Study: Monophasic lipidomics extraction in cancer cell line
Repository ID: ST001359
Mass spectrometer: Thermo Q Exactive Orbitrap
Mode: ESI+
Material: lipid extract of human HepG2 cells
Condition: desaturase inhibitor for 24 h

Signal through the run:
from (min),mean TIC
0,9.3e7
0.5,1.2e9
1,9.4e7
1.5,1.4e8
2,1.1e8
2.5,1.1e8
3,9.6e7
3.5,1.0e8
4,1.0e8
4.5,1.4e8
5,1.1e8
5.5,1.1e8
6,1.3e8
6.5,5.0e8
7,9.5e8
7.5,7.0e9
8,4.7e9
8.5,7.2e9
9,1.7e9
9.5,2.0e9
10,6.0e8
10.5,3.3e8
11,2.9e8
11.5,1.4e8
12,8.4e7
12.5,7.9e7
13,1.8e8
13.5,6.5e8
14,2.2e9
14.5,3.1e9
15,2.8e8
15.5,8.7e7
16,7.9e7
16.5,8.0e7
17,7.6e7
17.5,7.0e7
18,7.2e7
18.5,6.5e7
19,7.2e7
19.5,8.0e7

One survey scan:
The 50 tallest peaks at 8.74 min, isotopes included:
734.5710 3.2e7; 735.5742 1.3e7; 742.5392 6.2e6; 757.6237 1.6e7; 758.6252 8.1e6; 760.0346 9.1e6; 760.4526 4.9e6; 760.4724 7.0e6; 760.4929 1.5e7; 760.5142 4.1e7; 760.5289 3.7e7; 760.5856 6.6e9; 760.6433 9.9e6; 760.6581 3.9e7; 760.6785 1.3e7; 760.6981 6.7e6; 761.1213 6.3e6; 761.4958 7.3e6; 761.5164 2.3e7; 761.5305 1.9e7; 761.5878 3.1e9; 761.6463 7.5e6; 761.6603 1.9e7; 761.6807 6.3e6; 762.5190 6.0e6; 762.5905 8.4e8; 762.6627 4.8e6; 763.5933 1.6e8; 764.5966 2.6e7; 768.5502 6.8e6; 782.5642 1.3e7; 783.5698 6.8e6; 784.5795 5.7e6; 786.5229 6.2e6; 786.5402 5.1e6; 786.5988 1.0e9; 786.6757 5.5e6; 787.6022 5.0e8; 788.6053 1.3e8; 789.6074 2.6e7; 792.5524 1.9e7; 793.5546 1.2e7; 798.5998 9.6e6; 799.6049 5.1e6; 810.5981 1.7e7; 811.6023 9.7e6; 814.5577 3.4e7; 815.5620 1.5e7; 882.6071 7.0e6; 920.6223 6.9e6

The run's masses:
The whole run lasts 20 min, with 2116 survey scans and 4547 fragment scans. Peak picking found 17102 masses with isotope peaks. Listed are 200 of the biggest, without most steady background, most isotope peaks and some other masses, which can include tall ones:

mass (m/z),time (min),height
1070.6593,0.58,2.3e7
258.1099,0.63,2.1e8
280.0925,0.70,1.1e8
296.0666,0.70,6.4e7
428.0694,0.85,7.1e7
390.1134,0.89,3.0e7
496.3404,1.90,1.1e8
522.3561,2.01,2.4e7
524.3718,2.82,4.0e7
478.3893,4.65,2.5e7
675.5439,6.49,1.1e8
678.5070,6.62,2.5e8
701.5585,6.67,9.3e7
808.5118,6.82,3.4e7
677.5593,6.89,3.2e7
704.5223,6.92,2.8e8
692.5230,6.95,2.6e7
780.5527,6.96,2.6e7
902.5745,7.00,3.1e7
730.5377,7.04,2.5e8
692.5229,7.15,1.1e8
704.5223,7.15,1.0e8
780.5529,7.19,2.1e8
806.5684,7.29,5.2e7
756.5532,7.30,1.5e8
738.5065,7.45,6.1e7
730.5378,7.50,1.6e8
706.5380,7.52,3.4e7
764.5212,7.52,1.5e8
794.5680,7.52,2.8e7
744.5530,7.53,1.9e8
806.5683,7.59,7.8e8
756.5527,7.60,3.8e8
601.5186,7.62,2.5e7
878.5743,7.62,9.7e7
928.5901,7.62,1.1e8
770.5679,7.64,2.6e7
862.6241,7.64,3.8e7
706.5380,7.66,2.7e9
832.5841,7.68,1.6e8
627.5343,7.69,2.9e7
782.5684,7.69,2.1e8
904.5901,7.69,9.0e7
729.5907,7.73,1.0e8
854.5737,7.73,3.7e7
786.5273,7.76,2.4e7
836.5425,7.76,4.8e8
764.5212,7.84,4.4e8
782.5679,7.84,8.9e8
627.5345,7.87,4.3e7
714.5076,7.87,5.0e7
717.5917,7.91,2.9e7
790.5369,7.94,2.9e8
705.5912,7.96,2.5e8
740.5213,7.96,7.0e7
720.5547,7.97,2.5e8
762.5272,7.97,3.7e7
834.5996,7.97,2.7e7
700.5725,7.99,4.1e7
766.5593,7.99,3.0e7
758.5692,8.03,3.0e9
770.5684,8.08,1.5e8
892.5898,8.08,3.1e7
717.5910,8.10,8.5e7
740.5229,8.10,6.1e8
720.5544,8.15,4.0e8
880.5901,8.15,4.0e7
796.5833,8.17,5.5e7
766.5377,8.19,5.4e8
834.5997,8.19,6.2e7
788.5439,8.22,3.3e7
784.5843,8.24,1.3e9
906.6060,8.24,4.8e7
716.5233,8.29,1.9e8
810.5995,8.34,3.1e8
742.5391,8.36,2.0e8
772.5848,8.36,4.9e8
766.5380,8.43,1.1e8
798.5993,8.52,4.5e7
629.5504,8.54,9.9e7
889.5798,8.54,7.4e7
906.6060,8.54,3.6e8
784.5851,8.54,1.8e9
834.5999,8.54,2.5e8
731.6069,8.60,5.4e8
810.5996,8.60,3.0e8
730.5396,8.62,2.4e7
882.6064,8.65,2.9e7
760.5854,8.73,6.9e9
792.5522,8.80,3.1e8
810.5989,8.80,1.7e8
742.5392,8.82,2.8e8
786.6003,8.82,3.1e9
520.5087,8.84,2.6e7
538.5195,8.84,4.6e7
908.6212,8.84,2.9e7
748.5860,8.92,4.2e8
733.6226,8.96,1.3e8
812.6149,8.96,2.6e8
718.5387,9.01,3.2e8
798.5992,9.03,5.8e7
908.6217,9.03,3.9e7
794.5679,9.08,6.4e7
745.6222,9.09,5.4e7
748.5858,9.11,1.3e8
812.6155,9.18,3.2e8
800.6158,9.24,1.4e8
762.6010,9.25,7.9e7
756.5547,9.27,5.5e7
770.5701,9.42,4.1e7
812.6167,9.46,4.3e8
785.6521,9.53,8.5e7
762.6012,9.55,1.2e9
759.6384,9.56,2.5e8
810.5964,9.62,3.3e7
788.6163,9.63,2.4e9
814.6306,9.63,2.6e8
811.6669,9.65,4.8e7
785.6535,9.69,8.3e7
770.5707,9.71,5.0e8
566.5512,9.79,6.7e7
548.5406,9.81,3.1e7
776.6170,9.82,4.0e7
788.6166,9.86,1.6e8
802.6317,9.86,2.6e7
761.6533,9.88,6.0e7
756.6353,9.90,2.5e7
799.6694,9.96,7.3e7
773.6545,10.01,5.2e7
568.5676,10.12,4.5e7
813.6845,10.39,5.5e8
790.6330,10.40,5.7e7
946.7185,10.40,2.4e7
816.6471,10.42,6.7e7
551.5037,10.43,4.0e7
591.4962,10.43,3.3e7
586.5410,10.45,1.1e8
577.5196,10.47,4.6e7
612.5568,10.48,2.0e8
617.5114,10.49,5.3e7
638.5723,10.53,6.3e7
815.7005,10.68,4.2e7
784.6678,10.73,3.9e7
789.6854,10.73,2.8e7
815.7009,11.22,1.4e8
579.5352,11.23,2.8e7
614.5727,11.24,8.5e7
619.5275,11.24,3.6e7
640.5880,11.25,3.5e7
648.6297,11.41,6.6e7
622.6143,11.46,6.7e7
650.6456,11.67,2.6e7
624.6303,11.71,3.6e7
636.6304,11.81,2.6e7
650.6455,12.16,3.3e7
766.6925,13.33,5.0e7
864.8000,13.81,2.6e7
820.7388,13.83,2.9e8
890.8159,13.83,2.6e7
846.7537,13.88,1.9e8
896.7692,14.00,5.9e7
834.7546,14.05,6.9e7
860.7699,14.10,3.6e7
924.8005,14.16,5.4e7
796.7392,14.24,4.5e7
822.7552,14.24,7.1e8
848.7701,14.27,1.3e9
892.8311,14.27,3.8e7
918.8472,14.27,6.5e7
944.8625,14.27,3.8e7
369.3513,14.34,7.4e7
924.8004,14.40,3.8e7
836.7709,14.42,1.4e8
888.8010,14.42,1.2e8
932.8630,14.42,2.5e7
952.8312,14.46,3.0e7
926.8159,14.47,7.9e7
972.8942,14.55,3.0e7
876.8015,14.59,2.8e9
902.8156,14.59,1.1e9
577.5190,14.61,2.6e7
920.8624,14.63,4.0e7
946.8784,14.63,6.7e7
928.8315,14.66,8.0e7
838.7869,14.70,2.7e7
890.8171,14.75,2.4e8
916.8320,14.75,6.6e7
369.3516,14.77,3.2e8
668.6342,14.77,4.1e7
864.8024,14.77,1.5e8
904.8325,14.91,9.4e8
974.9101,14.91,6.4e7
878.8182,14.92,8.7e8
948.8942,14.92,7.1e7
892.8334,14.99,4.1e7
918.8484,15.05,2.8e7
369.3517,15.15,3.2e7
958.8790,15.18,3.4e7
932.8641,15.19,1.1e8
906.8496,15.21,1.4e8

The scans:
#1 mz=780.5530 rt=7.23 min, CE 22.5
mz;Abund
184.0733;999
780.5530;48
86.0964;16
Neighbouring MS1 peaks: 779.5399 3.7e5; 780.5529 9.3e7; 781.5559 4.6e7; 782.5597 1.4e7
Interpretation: Probably PC 36:5, C44H78NO8P, as [M+H]+. (p = 0.84).
Assigned peaks:
  m/z 184.0733 C5H15NO4P+
  m/z 780.5530 C44H79NO8P+ precursor

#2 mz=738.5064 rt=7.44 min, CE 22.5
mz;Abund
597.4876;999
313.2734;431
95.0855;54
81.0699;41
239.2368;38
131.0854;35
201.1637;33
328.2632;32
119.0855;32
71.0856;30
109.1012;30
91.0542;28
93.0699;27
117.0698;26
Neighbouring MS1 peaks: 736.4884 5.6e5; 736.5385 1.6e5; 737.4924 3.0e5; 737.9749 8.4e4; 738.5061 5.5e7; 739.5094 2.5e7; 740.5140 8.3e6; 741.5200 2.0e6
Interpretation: phosphatidylethanolamine; PE 36:5; C41H72NO8P; [M+H]+. Sum composition; the individual chains are not resolved.
Assigned peaks:
  m/z 81.0699 C6H9+
  m/z 95.0855 C7H11+
  m/z 313.2734 C19H37O3+
  m/z 597.4876 C39H65O4+ (C2H8NO4P lost)

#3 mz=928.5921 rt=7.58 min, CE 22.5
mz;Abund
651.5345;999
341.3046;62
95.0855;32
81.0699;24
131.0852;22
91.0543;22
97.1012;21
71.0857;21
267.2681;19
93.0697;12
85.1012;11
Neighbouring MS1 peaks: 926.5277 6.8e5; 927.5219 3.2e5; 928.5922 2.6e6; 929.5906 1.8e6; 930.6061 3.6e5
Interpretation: Level 3: PI 40:6 | C49H83O13P | [M+NH4]+.
Assigned peaks:
  m/z 341.3046 C21H41O3+

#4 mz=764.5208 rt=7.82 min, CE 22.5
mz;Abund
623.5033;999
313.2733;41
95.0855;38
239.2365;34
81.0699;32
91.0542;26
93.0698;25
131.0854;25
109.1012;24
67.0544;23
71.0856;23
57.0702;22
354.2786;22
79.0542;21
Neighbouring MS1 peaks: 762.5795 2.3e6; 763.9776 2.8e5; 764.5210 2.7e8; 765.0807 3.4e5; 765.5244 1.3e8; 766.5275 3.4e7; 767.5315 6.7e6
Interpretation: Lipid: PE 38:6 (C43H74NO8P, [M+H]+).
Assigned peaks:
  m/z 313.2733 C19H37O3+
  m/z 623.5033 C41H67O4+ (C2H8NO4P lost)

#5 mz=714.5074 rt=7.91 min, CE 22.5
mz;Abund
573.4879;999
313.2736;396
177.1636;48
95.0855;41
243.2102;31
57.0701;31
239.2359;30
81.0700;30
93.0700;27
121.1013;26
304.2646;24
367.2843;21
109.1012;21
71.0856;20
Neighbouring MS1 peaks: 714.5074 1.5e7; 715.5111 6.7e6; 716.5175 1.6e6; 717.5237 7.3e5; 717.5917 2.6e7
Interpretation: phosphatidylethanolamine; PE 34:3; C39H72NO8P; [M+H]+.
Assigned peaks:
  m/z 95.0855 C7H11+
  m/z 177.1636 C13H21+
  m/z 313.2736 C19H37O3+
  m/z 573.4879 C37H65O4+ (C2H8NO4P lost)

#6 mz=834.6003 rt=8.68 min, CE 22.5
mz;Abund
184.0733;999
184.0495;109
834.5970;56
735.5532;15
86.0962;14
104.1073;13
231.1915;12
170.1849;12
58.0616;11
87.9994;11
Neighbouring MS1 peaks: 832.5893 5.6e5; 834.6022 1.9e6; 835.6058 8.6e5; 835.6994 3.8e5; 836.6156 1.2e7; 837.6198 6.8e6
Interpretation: Level 3: PC 40:6 | C48H84NO8P | [M+H]+.
Assigned peaks:
  m/z 184.0733 C5H15NO4P+
  m/z 834.5970 C48H85NO8P+ precursor

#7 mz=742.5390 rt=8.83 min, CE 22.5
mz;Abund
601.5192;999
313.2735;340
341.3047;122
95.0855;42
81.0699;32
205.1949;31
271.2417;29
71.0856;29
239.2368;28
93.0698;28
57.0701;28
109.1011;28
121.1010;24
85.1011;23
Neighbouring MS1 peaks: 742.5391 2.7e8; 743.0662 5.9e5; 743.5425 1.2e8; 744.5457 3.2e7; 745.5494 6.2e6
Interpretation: phosphatidylethanolamine; PE 36:3; C41H76NO8P; [M+H]+.
Assigned peaks:
  m/z 95.0855 C7H11+
  m/z 313.2735 C19H37O3+
  m/z 341.3047 C21H41O3+
  m/z 601.5192 C39H69O4+ (C2H8NO4P lost)

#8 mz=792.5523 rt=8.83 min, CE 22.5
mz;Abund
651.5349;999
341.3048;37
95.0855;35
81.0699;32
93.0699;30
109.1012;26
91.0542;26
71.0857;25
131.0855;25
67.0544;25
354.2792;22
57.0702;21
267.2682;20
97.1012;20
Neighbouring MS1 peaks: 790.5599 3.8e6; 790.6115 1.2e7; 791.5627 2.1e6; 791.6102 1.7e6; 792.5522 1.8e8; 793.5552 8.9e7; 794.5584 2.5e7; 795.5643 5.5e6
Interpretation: Level 3: PE 40:6 | C45H78NO8P | [M+H]+.
Assigned peaks:
  m/z 651.5349 C43H71O4+ (C2H8NO4P lost)

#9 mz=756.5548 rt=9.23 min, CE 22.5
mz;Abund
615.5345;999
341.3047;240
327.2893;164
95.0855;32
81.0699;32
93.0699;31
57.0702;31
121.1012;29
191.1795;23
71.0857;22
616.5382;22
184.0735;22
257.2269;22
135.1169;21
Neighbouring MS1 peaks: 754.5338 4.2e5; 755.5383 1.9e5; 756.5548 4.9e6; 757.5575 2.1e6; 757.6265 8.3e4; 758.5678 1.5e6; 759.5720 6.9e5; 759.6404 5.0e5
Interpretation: phosphatidylethanolamine; PE 37:3; C42H78NO8P; [M+H]+.
Assigned peaks:
  m/z 327.2893 C20H39O3+
  m/z 341.3047 C21H41O3+
  m/z 615.5345 C40H71O4+ (C2H8NO4P lost)

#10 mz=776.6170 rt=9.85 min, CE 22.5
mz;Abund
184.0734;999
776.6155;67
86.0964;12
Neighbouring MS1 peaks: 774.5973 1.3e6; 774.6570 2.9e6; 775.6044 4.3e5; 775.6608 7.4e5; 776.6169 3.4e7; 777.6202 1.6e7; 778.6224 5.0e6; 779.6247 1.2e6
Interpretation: Lipid PC 35:0 (C43H86NO8P, [M+H]+); chains and positions are not fixed. (p = 1.00).
Assigned peaks:
  m/z 184.0734 C5H15NO4P+
  m/z 776.6155 C43H87NO8P+ precursor

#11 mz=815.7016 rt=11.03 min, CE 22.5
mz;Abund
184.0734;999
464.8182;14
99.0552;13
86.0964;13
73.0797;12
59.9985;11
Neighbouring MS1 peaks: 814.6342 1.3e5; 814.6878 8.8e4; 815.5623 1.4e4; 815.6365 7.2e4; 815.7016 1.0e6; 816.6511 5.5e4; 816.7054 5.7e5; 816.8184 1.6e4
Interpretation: Lipid: SM 42:1;O2 (C47H95N2O6P, [M+H]+).
Assigned peaks:
  m/z 184.0734 C5H15NO4P+

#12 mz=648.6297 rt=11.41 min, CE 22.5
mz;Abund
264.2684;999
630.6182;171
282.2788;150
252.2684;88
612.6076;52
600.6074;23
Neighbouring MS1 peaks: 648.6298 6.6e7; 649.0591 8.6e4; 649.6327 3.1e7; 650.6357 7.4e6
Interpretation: Fragments are those of a ceramide. Mass fits Cer 18:1;O2/24:1, C42H81NO3, as [M+H]+. Double-bond positions are not determined.
Assigned peaks:
  m/z 252.2684 C17H34N+
  m/z 264.2684 C18H34N+
  m/z 282.2788 C18H36NO+
  m/z 612.6076 C42H78NO+ (2 H2O lost)
  m/z 630.6182 C42H80NO2+ (H2O lost)

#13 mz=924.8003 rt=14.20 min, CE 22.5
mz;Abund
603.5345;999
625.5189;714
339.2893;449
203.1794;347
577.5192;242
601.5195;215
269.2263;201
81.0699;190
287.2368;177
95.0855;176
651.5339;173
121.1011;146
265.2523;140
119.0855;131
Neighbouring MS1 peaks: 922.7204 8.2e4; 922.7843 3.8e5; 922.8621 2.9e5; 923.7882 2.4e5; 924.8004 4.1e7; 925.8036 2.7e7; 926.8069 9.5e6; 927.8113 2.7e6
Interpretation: triacylglycerol; TG 56:6; C59H102O6; [M+NH4]+.
Assigned peaks:
  m/z 81.0699 C6H9+
  m/z 95.0855 C7H11+
  m/z 119.0855 C9H11+
  m/z 121.1011 C9H13+
  m/z 203.1794 C15H23+
  m/z 265.2523 C18H33O+
  m/z 269.2263 C20H29+
  m/z 287.2368 C20H31O+
  m/z 339.2893 C21H39O3+
  m/z 577.5192 C37H69O4+
  m/z 601.5195 C39H69O4+
  m/z 603.5345 C39H71O4+
  m/z 625.5189 C41H69O4+
  m/z 651.5339 C43H71O4+

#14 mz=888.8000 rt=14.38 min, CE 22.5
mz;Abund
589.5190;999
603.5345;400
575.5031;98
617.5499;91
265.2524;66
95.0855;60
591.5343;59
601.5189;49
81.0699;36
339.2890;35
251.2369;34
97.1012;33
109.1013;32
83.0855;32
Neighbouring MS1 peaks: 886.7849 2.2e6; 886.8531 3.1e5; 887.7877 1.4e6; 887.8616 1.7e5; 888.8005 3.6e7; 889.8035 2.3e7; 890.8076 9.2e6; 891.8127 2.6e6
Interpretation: [M+NH4]+ of TG 53:3, C56H102O6 (rule-based lipid annotation).
Assigned peaks:
  m/z 95.0855 C7H11+
  m/z 265.2524 C18H33O+
  m/z 575.5031 C37H67O4+
  m/z 589.5190 C38H69O4+
  m/z 591.5343 C38H71O4+
  m/z 601.5189 C39H69O4+
  m/z 603.5345 C39H71O4+
  m/z 617.5499 C40H73O4+

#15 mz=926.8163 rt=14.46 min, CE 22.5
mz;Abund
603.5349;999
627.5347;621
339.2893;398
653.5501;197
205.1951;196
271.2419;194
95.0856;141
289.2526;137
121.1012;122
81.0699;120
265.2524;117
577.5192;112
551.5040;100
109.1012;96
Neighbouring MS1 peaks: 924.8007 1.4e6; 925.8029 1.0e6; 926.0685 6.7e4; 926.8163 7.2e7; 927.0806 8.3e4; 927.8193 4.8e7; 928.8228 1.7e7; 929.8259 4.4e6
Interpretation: Lipid: TG 56:5 (C59H104O6, [M+NH4]+).
Assigned peaks:
  m/z 81.0699 C6H9+
  m/z 95.0856 C7H11+
  m/z 109.1012 C8H13+
  m/z 121.1012 C9H13+
  m/z 205.1951 C15H25+
  m/z 265.2524 C18H33O+
  m/z 271.2419 C20H31+
  m/z 289.2526 C20H33O+
  m/z 339.2893 C21H39O3+
  m/z 551.5040 C35H67O4+
  m/z 577.5192 C37H69O4+
  m/z 603.5349 C39H71O4+
  m/z 627.5347 C41H71O4+
  m/z 653.5501 C43H73O4+

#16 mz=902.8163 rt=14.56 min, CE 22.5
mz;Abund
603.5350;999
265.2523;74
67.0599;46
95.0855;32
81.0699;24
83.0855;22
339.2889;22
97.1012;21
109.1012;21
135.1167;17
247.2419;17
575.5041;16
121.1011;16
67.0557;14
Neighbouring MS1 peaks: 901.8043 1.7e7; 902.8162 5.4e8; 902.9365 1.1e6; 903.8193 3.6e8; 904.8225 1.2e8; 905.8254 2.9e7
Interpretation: Level 3: TG 54:3 | C57H104O6 | [M+NH4]+.
Assigned peaks:
  m/z 265.2523 C18H33O+
  m/z 603.5350 C39H71O4+

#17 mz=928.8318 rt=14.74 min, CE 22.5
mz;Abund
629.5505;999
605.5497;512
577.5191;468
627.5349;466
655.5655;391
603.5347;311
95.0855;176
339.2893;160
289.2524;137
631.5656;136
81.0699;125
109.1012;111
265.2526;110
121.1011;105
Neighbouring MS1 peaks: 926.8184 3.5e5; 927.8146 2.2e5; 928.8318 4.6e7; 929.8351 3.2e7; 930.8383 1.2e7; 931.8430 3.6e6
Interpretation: triacylglycerol; TG 56:4; C59H106O6; [M+NH4]+. Only the total of carbons and double bonds is known.
Assigned peaks:
  m/z 81.0699 C6H9+
  m/z 95.0855 C7H11+
  m/z 109.1012 C8H13+
  m/z 121.1011 C9H13+
  m/z 265.2526 C18H33O+
  m/z 289.2524 C20H33O+
  m/z 339.2893 C21H39O3+
  m/z 577.5191 C37H69O4+
  m/z 603.5347 C39H71O4+
  m/z 605.5497 C39H73O4+
  m/z 627.5349 C41H71O4+
  m/z 629.5505 C41H73O4+
  m/z 631.5656 C41H75O4+
  m/z 655.5655 C43H75O4+

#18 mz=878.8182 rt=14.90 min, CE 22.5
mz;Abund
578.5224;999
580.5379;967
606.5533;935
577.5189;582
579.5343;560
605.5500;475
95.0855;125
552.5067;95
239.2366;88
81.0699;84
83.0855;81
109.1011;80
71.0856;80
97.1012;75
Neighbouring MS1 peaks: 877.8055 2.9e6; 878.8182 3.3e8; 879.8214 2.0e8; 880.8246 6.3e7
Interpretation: triacylglycerol; TG 52:1; C55H104O6; [M+NH4]+.
Assigned peaks:
  m/z 71.0856 C5H11+
  m/z 81.0699 C6H9+
  m/z 83.0855 C6H11+
  m/z 95.0855 C7H11+
  m/z 97.1012 C7H13+
  m/z 109.1011 C8H13+
  m/z 239.2366 C16H31O+
  m/z 577.5189 C37H69O4+
  m/z 579.5343 C37H71O4+
  m/z 605.5500 C39H73O4+

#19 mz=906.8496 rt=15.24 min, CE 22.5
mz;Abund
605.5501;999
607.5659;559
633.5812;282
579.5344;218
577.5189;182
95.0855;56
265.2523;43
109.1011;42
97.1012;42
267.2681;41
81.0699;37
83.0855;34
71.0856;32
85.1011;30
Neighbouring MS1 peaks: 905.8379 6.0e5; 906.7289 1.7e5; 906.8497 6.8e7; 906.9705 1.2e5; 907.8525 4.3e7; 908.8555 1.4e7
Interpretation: Level 3: TG 54:1 | C57H108O6 | [M+NH4]+.
Assigned peaks:
  m/z 95.0855 C7H11+
  m/z 97.1012 C7H13+
  m/z 109.1011 C8H13+
  m/z 265.2523 C18H33O+
  m/z 267.2681 C18H35O+
  m/z 577.5189 C37H69O4+
  m/z 579.5344 C37H71O4+
  m/z 605.5501 C39H73O4+
  m/z 607.5659 C39H75O4+
  m/z 633.5812 C41H77O4+

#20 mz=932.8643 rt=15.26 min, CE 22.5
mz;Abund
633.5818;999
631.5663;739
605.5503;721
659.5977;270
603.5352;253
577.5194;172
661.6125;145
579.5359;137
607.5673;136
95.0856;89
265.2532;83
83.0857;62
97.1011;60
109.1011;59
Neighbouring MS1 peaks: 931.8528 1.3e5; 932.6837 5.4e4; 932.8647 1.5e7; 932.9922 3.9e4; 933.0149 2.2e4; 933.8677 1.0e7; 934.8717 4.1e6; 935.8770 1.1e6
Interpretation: Level 3: TG 56:2 | C59H110O6 | [M+NH4]+.
Assigned peaks:
  m/z 83.0857 C6H11+
  m/z 95.0856 C7H11+
  m/z 97.1011 C7H13+
  m/z 109.1011 C8H13+
  m/z 265.2532 C18H33O+
  m/z 577.5194 C37H69O4+
  m/z 579.5359 C37H71O4+
  m/z 603.5352 C39H71O4+
  m/z 605.5503 C39H73O4+
  m/z 607.5673 C39H75O4+
  m/z 631.5663 C41H75O4+
  m/z 633.5818 C41H77O4+
  m/z 659.5977 C43H79O4+
  m/z 661.6125 C43H81O4+

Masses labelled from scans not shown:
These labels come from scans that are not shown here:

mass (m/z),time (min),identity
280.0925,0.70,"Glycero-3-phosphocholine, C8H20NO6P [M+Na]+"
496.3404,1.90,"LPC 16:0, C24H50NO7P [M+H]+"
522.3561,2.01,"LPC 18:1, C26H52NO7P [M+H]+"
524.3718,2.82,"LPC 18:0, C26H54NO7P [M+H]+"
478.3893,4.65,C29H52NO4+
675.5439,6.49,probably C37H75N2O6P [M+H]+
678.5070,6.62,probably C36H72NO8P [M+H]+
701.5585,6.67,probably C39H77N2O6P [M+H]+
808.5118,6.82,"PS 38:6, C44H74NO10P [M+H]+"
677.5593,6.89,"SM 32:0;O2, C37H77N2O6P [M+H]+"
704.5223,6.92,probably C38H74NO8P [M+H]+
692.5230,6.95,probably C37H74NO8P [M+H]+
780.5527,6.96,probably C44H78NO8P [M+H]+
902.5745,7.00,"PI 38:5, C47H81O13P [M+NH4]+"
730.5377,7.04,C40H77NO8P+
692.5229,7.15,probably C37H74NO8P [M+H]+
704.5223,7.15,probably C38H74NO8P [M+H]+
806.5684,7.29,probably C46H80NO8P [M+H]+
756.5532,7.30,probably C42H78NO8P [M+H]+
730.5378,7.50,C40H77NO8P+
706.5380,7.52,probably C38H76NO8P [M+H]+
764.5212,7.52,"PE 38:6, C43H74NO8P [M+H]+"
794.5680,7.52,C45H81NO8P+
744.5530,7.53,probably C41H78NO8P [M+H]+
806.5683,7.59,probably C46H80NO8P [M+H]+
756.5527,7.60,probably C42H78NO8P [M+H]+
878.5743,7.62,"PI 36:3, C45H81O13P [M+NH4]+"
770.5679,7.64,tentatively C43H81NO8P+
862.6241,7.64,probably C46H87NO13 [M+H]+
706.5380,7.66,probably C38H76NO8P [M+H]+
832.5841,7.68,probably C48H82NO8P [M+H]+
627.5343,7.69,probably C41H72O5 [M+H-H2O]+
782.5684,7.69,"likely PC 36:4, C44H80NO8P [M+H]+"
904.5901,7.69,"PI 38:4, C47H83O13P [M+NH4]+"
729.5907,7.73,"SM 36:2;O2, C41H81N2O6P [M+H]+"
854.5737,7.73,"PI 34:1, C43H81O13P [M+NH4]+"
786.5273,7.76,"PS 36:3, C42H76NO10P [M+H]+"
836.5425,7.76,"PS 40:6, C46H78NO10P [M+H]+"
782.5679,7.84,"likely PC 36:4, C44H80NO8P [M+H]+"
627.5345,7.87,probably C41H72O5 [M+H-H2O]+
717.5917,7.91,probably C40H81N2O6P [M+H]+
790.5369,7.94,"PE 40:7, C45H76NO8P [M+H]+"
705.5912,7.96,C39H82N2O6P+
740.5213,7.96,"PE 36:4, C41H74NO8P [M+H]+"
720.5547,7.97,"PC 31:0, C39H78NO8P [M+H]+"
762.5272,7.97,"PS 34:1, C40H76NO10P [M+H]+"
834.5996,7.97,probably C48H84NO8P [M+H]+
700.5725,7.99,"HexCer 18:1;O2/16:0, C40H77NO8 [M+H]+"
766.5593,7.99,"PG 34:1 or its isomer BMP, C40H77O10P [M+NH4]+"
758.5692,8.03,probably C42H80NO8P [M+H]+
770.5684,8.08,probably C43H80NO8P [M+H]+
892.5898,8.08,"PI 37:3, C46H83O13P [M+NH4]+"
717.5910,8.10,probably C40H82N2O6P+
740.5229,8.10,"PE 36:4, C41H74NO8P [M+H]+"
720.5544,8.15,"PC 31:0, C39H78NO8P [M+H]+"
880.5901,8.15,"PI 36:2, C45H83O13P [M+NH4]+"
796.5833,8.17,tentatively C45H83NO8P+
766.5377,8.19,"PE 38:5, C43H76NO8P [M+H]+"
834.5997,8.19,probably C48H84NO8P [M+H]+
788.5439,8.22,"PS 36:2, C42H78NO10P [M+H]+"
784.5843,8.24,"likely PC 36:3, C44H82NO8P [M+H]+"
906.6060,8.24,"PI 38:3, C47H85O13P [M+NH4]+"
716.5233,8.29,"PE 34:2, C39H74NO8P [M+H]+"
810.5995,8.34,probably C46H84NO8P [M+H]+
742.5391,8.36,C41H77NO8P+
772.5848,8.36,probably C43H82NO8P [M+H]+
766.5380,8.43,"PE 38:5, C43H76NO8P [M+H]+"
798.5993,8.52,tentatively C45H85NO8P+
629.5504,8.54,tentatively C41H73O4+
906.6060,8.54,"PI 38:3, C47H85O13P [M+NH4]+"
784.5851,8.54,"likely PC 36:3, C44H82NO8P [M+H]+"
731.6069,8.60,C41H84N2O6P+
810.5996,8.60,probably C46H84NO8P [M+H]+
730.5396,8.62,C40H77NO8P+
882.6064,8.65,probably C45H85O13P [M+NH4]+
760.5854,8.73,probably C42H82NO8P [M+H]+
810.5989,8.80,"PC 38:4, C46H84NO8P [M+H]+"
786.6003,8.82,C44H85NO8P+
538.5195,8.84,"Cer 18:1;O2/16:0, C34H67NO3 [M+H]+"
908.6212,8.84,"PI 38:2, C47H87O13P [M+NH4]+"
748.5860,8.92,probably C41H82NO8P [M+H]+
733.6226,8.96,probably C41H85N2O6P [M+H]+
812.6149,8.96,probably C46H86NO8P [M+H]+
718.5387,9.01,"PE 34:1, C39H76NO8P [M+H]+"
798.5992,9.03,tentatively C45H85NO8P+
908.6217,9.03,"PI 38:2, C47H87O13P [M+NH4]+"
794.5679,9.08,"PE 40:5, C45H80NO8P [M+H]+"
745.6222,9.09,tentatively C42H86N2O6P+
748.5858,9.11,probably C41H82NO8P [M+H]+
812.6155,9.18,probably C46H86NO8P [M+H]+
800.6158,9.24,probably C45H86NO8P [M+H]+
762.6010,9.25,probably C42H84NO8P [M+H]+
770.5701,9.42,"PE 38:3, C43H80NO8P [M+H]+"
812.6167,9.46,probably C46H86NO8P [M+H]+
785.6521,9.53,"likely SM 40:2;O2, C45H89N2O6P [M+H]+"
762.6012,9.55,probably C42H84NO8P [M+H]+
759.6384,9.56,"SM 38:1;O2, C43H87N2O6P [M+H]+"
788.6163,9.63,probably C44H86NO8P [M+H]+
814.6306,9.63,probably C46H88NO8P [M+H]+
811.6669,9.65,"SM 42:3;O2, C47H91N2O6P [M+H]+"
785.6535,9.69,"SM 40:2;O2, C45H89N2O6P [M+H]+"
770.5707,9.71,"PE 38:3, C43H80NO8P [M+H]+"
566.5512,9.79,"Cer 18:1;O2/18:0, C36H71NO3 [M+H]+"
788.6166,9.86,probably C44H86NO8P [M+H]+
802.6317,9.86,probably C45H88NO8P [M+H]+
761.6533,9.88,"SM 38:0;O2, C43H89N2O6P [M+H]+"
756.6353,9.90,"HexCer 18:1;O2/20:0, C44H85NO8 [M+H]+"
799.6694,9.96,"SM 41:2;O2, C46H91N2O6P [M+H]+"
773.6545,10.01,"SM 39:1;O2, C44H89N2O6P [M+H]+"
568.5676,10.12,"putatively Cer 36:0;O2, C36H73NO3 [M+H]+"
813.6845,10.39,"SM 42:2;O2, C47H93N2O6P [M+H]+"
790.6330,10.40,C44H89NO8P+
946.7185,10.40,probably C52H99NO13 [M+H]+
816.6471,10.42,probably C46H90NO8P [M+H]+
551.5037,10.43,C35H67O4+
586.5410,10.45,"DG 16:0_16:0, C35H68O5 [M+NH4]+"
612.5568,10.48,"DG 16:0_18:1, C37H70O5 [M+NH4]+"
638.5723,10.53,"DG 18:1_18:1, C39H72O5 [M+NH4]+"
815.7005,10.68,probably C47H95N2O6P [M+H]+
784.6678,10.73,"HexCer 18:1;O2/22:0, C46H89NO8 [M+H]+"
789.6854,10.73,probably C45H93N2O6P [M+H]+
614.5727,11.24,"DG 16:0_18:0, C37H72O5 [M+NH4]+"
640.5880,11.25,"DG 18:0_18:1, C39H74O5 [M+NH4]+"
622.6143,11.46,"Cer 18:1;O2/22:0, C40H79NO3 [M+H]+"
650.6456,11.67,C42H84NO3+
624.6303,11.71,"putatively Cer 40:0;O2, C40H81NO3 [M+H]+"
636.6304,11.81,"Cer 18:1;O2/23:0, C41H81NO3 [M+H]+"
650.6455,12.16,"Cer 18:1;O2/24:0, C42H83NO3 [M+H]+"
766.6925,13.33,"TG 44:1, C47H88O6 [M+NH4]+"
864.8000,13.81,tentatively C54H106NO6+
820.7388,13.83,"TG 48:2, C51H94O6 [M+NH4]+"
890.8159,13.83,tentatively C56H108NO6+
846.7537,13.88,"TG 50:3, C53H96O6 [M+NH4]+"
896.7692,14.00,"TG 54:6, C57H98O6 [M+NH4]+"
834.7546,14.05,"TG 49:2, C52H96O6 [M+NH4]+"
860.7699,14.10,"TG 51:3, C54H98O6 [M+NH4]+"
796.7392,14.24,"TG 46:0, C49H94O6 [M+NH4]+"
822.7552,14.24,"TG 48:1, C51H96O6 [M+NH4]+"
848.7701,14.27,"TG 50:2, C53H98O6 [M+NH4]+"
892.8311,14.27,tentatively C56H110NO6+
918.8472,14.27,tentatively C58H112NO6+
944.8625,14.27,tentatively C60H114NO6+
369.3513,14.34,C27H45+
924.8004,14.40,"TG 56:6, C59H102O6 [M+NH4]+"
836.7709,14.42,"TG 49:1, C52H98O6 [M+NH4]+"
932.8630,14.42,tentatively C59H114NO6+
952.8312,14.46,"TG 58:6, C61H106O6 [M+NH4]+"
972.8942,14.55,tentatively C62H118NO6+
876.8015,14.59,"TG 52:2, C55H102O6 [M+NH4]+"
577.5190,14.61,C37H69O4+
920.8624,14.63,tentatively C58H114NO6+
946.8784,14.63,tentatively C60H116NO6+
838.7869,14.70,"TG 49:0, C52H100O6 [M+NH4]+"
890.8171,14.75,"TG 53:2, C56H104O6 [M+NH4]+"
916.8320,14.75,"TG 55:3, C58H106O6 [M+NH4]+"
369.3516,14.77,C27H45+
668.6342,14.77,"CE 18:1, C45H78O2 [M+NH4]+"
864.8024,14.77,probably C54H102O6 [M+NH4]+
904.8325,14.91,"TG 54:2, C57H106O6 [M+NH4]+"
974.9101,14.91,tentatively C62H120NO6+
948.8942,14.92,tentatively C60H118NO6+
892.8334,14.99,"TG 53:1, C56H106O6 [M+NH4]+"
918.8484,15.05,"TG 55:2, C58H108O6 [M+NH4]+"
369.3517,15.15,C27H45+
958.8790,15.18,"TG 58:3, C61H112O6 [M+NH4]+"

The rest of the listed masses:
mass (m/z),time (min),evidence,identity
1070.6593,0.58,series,"probably a PEG-type polymer or detergent, in a series with steps of C2H4O"
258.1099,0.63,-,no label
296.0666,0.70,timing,probably [M+K]+ of the molecule that gives 280.0925 (Glycero-3-phosphocholine)
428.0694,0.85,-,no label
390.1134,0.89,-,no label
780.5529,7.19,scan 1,"likely PC 36:5, C44H78NO8P [M+H]+"
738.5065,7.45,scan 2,"PE 36:5, C41H72NO8P [M+H]+"
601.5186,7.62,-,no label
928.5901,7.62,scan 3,"PI 40:6, C49H83O13P [M+NH4]+"
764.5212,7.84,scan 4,"PE 38:6, C43H74NO8P [M+H]+"
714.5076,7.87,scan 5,"PE 34:3, C39H72NO8P [M+H]+"
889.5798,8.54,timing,probably [M+H]+ of the molecule that gives 906.6060 (PI 38:3)
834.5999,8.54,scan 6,"PC 40:6, C48H84NO8P [M+H]+"
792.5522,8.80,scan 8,"PE 40:6, C45H78NO8P [M+H]+"
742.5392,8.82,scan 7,"PE 36:3, C41H76NO8P [M+H]+"
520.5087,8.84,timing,probably [M+H-H2O]+ of the molecule that gives 538.5195 (Cer 18:1;O2/16:0)
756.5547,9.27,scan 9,"PE 37:3, C42H78NO8P [M+H]+"
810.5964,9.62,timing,probably [M+Na]+ of the molecule that gives 788.6163 (C44H86NO8P)
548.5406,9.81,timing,probably [M+H-H2O]+ of the molecule that gives 566.5512 (Cer 18:1;O2/18:0)
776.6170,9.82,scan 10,"PC 35:0, C43H86NO8P [M+H]+"
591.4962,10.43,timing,probably [M+Na]+ of the molecule that gives 586.5410 (DG 16:0_16:0)
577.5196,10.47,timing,probably [M+H-H2O]+ of the molecule that gives 612.5568 (DG 16:0_18:1)
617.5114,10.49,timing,probably [M+Na]+ of the molecule that gives 612.5568 (DG 16:0_18:1)
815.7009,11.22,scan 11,"SM 42:1;O2, C47H95N2O6P [M+H]+"
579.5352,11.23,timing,probably [M+H-H2O]+ of the molecule that gives 614.5727 (DG 16:0_18:0)
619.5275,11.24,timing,probably [M+Na]+ of the molecule that gives 614.5727 (DG 16:0_18:0)
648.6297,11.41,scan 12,"Cer 18:1;O2/24:1, C42H81NO3 [M+H]+"
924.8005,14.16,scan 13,"TG 56:6, C59H102O6 [M+NH4]+"
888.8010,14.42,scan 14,"TG 53:3, C56H102O6 [M+NH4]+"
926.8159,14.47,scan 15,"TG 56:5, C59H104O6 [M+NH4]+"
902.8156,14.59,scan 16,"TG 54:3, C57H104O6 [M+NH4]+"
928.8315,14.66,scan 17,"TG 56:4, C59H106O6 [M+NH4]+"
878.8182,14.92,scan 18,"TG 52:1, C55H104O6 [M+NH4]+"
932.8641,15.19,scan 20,"TG 56:2, C59H110O6 [M+NH4]+"
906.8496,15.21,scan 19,"TG 54:1, C57H108O6 [M+NH4]+"

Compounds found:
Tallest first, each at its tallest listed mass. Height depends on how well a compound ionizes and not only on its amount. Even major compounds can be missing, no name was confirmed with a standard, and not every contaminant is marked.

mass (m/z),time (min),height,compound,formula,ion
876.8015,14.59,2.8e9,TG 52:2,C55H102O6,[M+NH4]+
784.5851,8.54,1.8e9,likely PC 36:3,C44H82NO8P,[M+H]+
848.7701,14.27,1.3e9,TG 50:2,C53H98O6,[M+NH4]+
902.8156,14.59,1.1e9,TG 54:3,C57H104O6,[M+NH4]+
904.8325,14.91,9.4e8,TG 54:2,C57H106O6,[M+NH4]+
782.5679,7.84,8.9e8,likely PC 36:4,C44H80NO8P,[M+H]+
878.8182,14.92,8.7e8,TG 52:1,C55H104O6,[M+NH4]+
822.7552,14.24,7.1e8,TG 48:1,C51H96O6,[M+NH4]+
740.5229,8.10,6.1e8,PE 36:4,C41H74NO8P,[M+H]+
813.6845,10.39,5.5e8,SM 42:2;O2,C47H93N2O6P,[M+H]+
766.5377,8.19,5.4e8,PE 38:5,C43H76NO8P,[M+H]+
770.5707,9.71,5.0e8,PE 38:3,C43H80NO8P,[M+H]+
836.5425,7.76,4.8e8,PS 40:6,C46H78NO10P,[M+H]+
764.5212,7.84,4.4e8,PE 38:6,C43H74NO8P,[M+H]+
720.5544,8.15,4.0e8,PC 31:0,C39H78NO8P,[M+H]+
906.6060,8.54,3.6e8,PI 38:3,C47H85O13P,[M+NH4]+
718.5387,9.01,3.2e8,PE 34:1,C39H76NO8P,[M+H]+
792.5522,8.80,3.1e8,PE 40:6,C45H78NO8P,[M+H]+
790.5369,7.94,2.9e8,PE 40:7,C45H76NO8P,[M+H]+
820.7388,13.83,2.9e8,TG 48:2,C51H94O6,[M+NH4]+
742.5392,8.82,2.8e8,PE 36:3,C41H76NO8P,[M+H]+
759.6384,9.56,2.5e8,SM 38:1;O2,C43H87N2O6P,[M+H]+
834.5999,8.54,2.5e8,PC 40:6,C48H84NO8P,[M+H]+
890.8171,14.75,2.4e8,TG 53:2,C56H104O6,[M+NH4]+
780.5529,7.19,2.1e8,likely PC 36:5,C44H78NO8P,[M+H]+
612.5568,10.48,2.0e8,DG 16:0_18:1,C37H70O5,[M+NH4]+
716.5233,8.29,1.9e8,PE 34:2,C39H74NO8P,[M+H]+
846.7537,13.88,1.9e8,TG 50:3,C53H96O6,[M+NH4]+
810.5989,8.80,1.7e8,PC 38:4,C46H84NO8P,[M+H]+
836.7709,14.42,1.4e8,TG 49:1,C52H98O6,[M+NH4]+
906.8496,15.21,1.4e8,TG 54:1,C57H108O6,[M+NH4]+
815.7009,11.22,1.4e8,SM 42:1;O2,C47H95N2O6P,[M+H]+
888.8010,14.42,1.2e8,TG 53:3,C56H102O6,[M+NH4]+
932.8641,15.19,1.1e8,TG 56:2,C59H110O6,[M+NH4]+
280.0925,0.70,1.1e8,Glycero-3-phosphocholine,C8H20NO6P,[M+Na]+
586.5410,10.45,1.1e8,DG 16:0_16:0,C35H68O5,[M+NH4]+
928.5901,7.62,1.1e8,PI 40:6,C49H83O13P,[M+NH4]+
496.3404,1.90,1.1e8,LPC 16:0,C24H50NO7P,[M+H]+
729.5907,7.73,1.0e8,SM 36:2;O2,C41H81N2O6P,[M+H]+
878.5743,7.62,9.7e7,PI 36:3,C45H81O13P,[M+NH4]+
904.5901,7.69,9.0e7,PI 38:4,C47H83O13P,[M+NH4]+
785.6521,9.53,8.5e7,likely SM 40:2;O2,C45H89N2O6P,[M+H]+
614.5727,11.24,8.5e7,DG 16:0_18:0,C37H72O5,[M+NH4]+
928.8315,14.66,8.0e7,TG 56:4,C59H106O6,[M+NH4]+
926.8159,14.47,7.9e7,TG 56:5,C59H104O6,[M+NH4]+
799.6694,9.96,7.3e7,SM 41:2;O2,C46H91N2O6P,[M+H]+
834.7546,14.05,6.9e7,TG 49:2,C52H96O6,[M+NH4]+
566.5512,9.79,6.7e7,Cer 18:1;O2/18:0,C36H71NO3,[M+H]+
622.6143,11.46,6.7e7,Cer 18:1;O2/22:0,C40H79NO3,[M+H]+
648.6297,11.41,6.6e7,Cer 18:1;O2/24:1,C42H81NO3,[M+H]+
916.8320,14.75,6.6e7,TG 55:3,C58H106O6,[M+NH4]+
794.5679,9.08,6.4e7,PE 40:5,C45H80NO8P,[M+H]+
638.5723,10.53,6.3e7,DG 18:1_18:1,C39H72O5,[M+NH4]+
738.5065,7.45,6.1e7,PE 36:5,C41H72NO8P,[M+H]+
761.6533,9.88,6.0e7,SM 38:0;O2,C43H89N2O6P,[M+H]+
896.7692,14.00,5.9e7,TG 54:6,C57H98O6,[M+NH4]+
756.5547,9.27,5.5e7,PE 37:3,C42H78NO8P,[M+H]+
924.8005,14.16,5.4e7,TG 56:6,C59H102O6,[M+NH4]+
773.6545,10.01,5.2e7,SM 39:1;O2,C44H89N2O6P,[M+H]+
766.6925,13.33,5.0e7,TG 44:1,C47H88O6,[M+NH4]+
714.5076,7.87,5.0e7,PE 34:3,C39H72NO8P,[M+H]+
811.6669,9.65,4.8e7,SM 42:3;O2,C47H91N2O6P,[M+H]+
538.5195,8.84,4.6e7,Cer 18:1;O2/16:0,C34H67NO3,[M+H]+
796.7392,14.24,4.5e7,TG 46:0,C49H94O6,[M+NH4]+
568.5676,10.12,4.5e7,putatively Cer 36:0;O2,C36H73NO3,[M+H]+
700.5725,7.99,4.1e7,HexCer 18:1;O2/16:0,C40H77NO8,[M+H]+
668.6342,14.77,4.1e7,CE 18:1,C45H78O2,[M+NH4]+
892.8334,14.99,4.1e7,TG 53:1,C56H106O6,[M+NH4]+
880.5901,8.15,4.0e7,PI 36:2,C45H83O13P,[M+NH4]+
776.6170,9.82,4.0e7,PC 35:0,C43H86NO8P,[M+H]+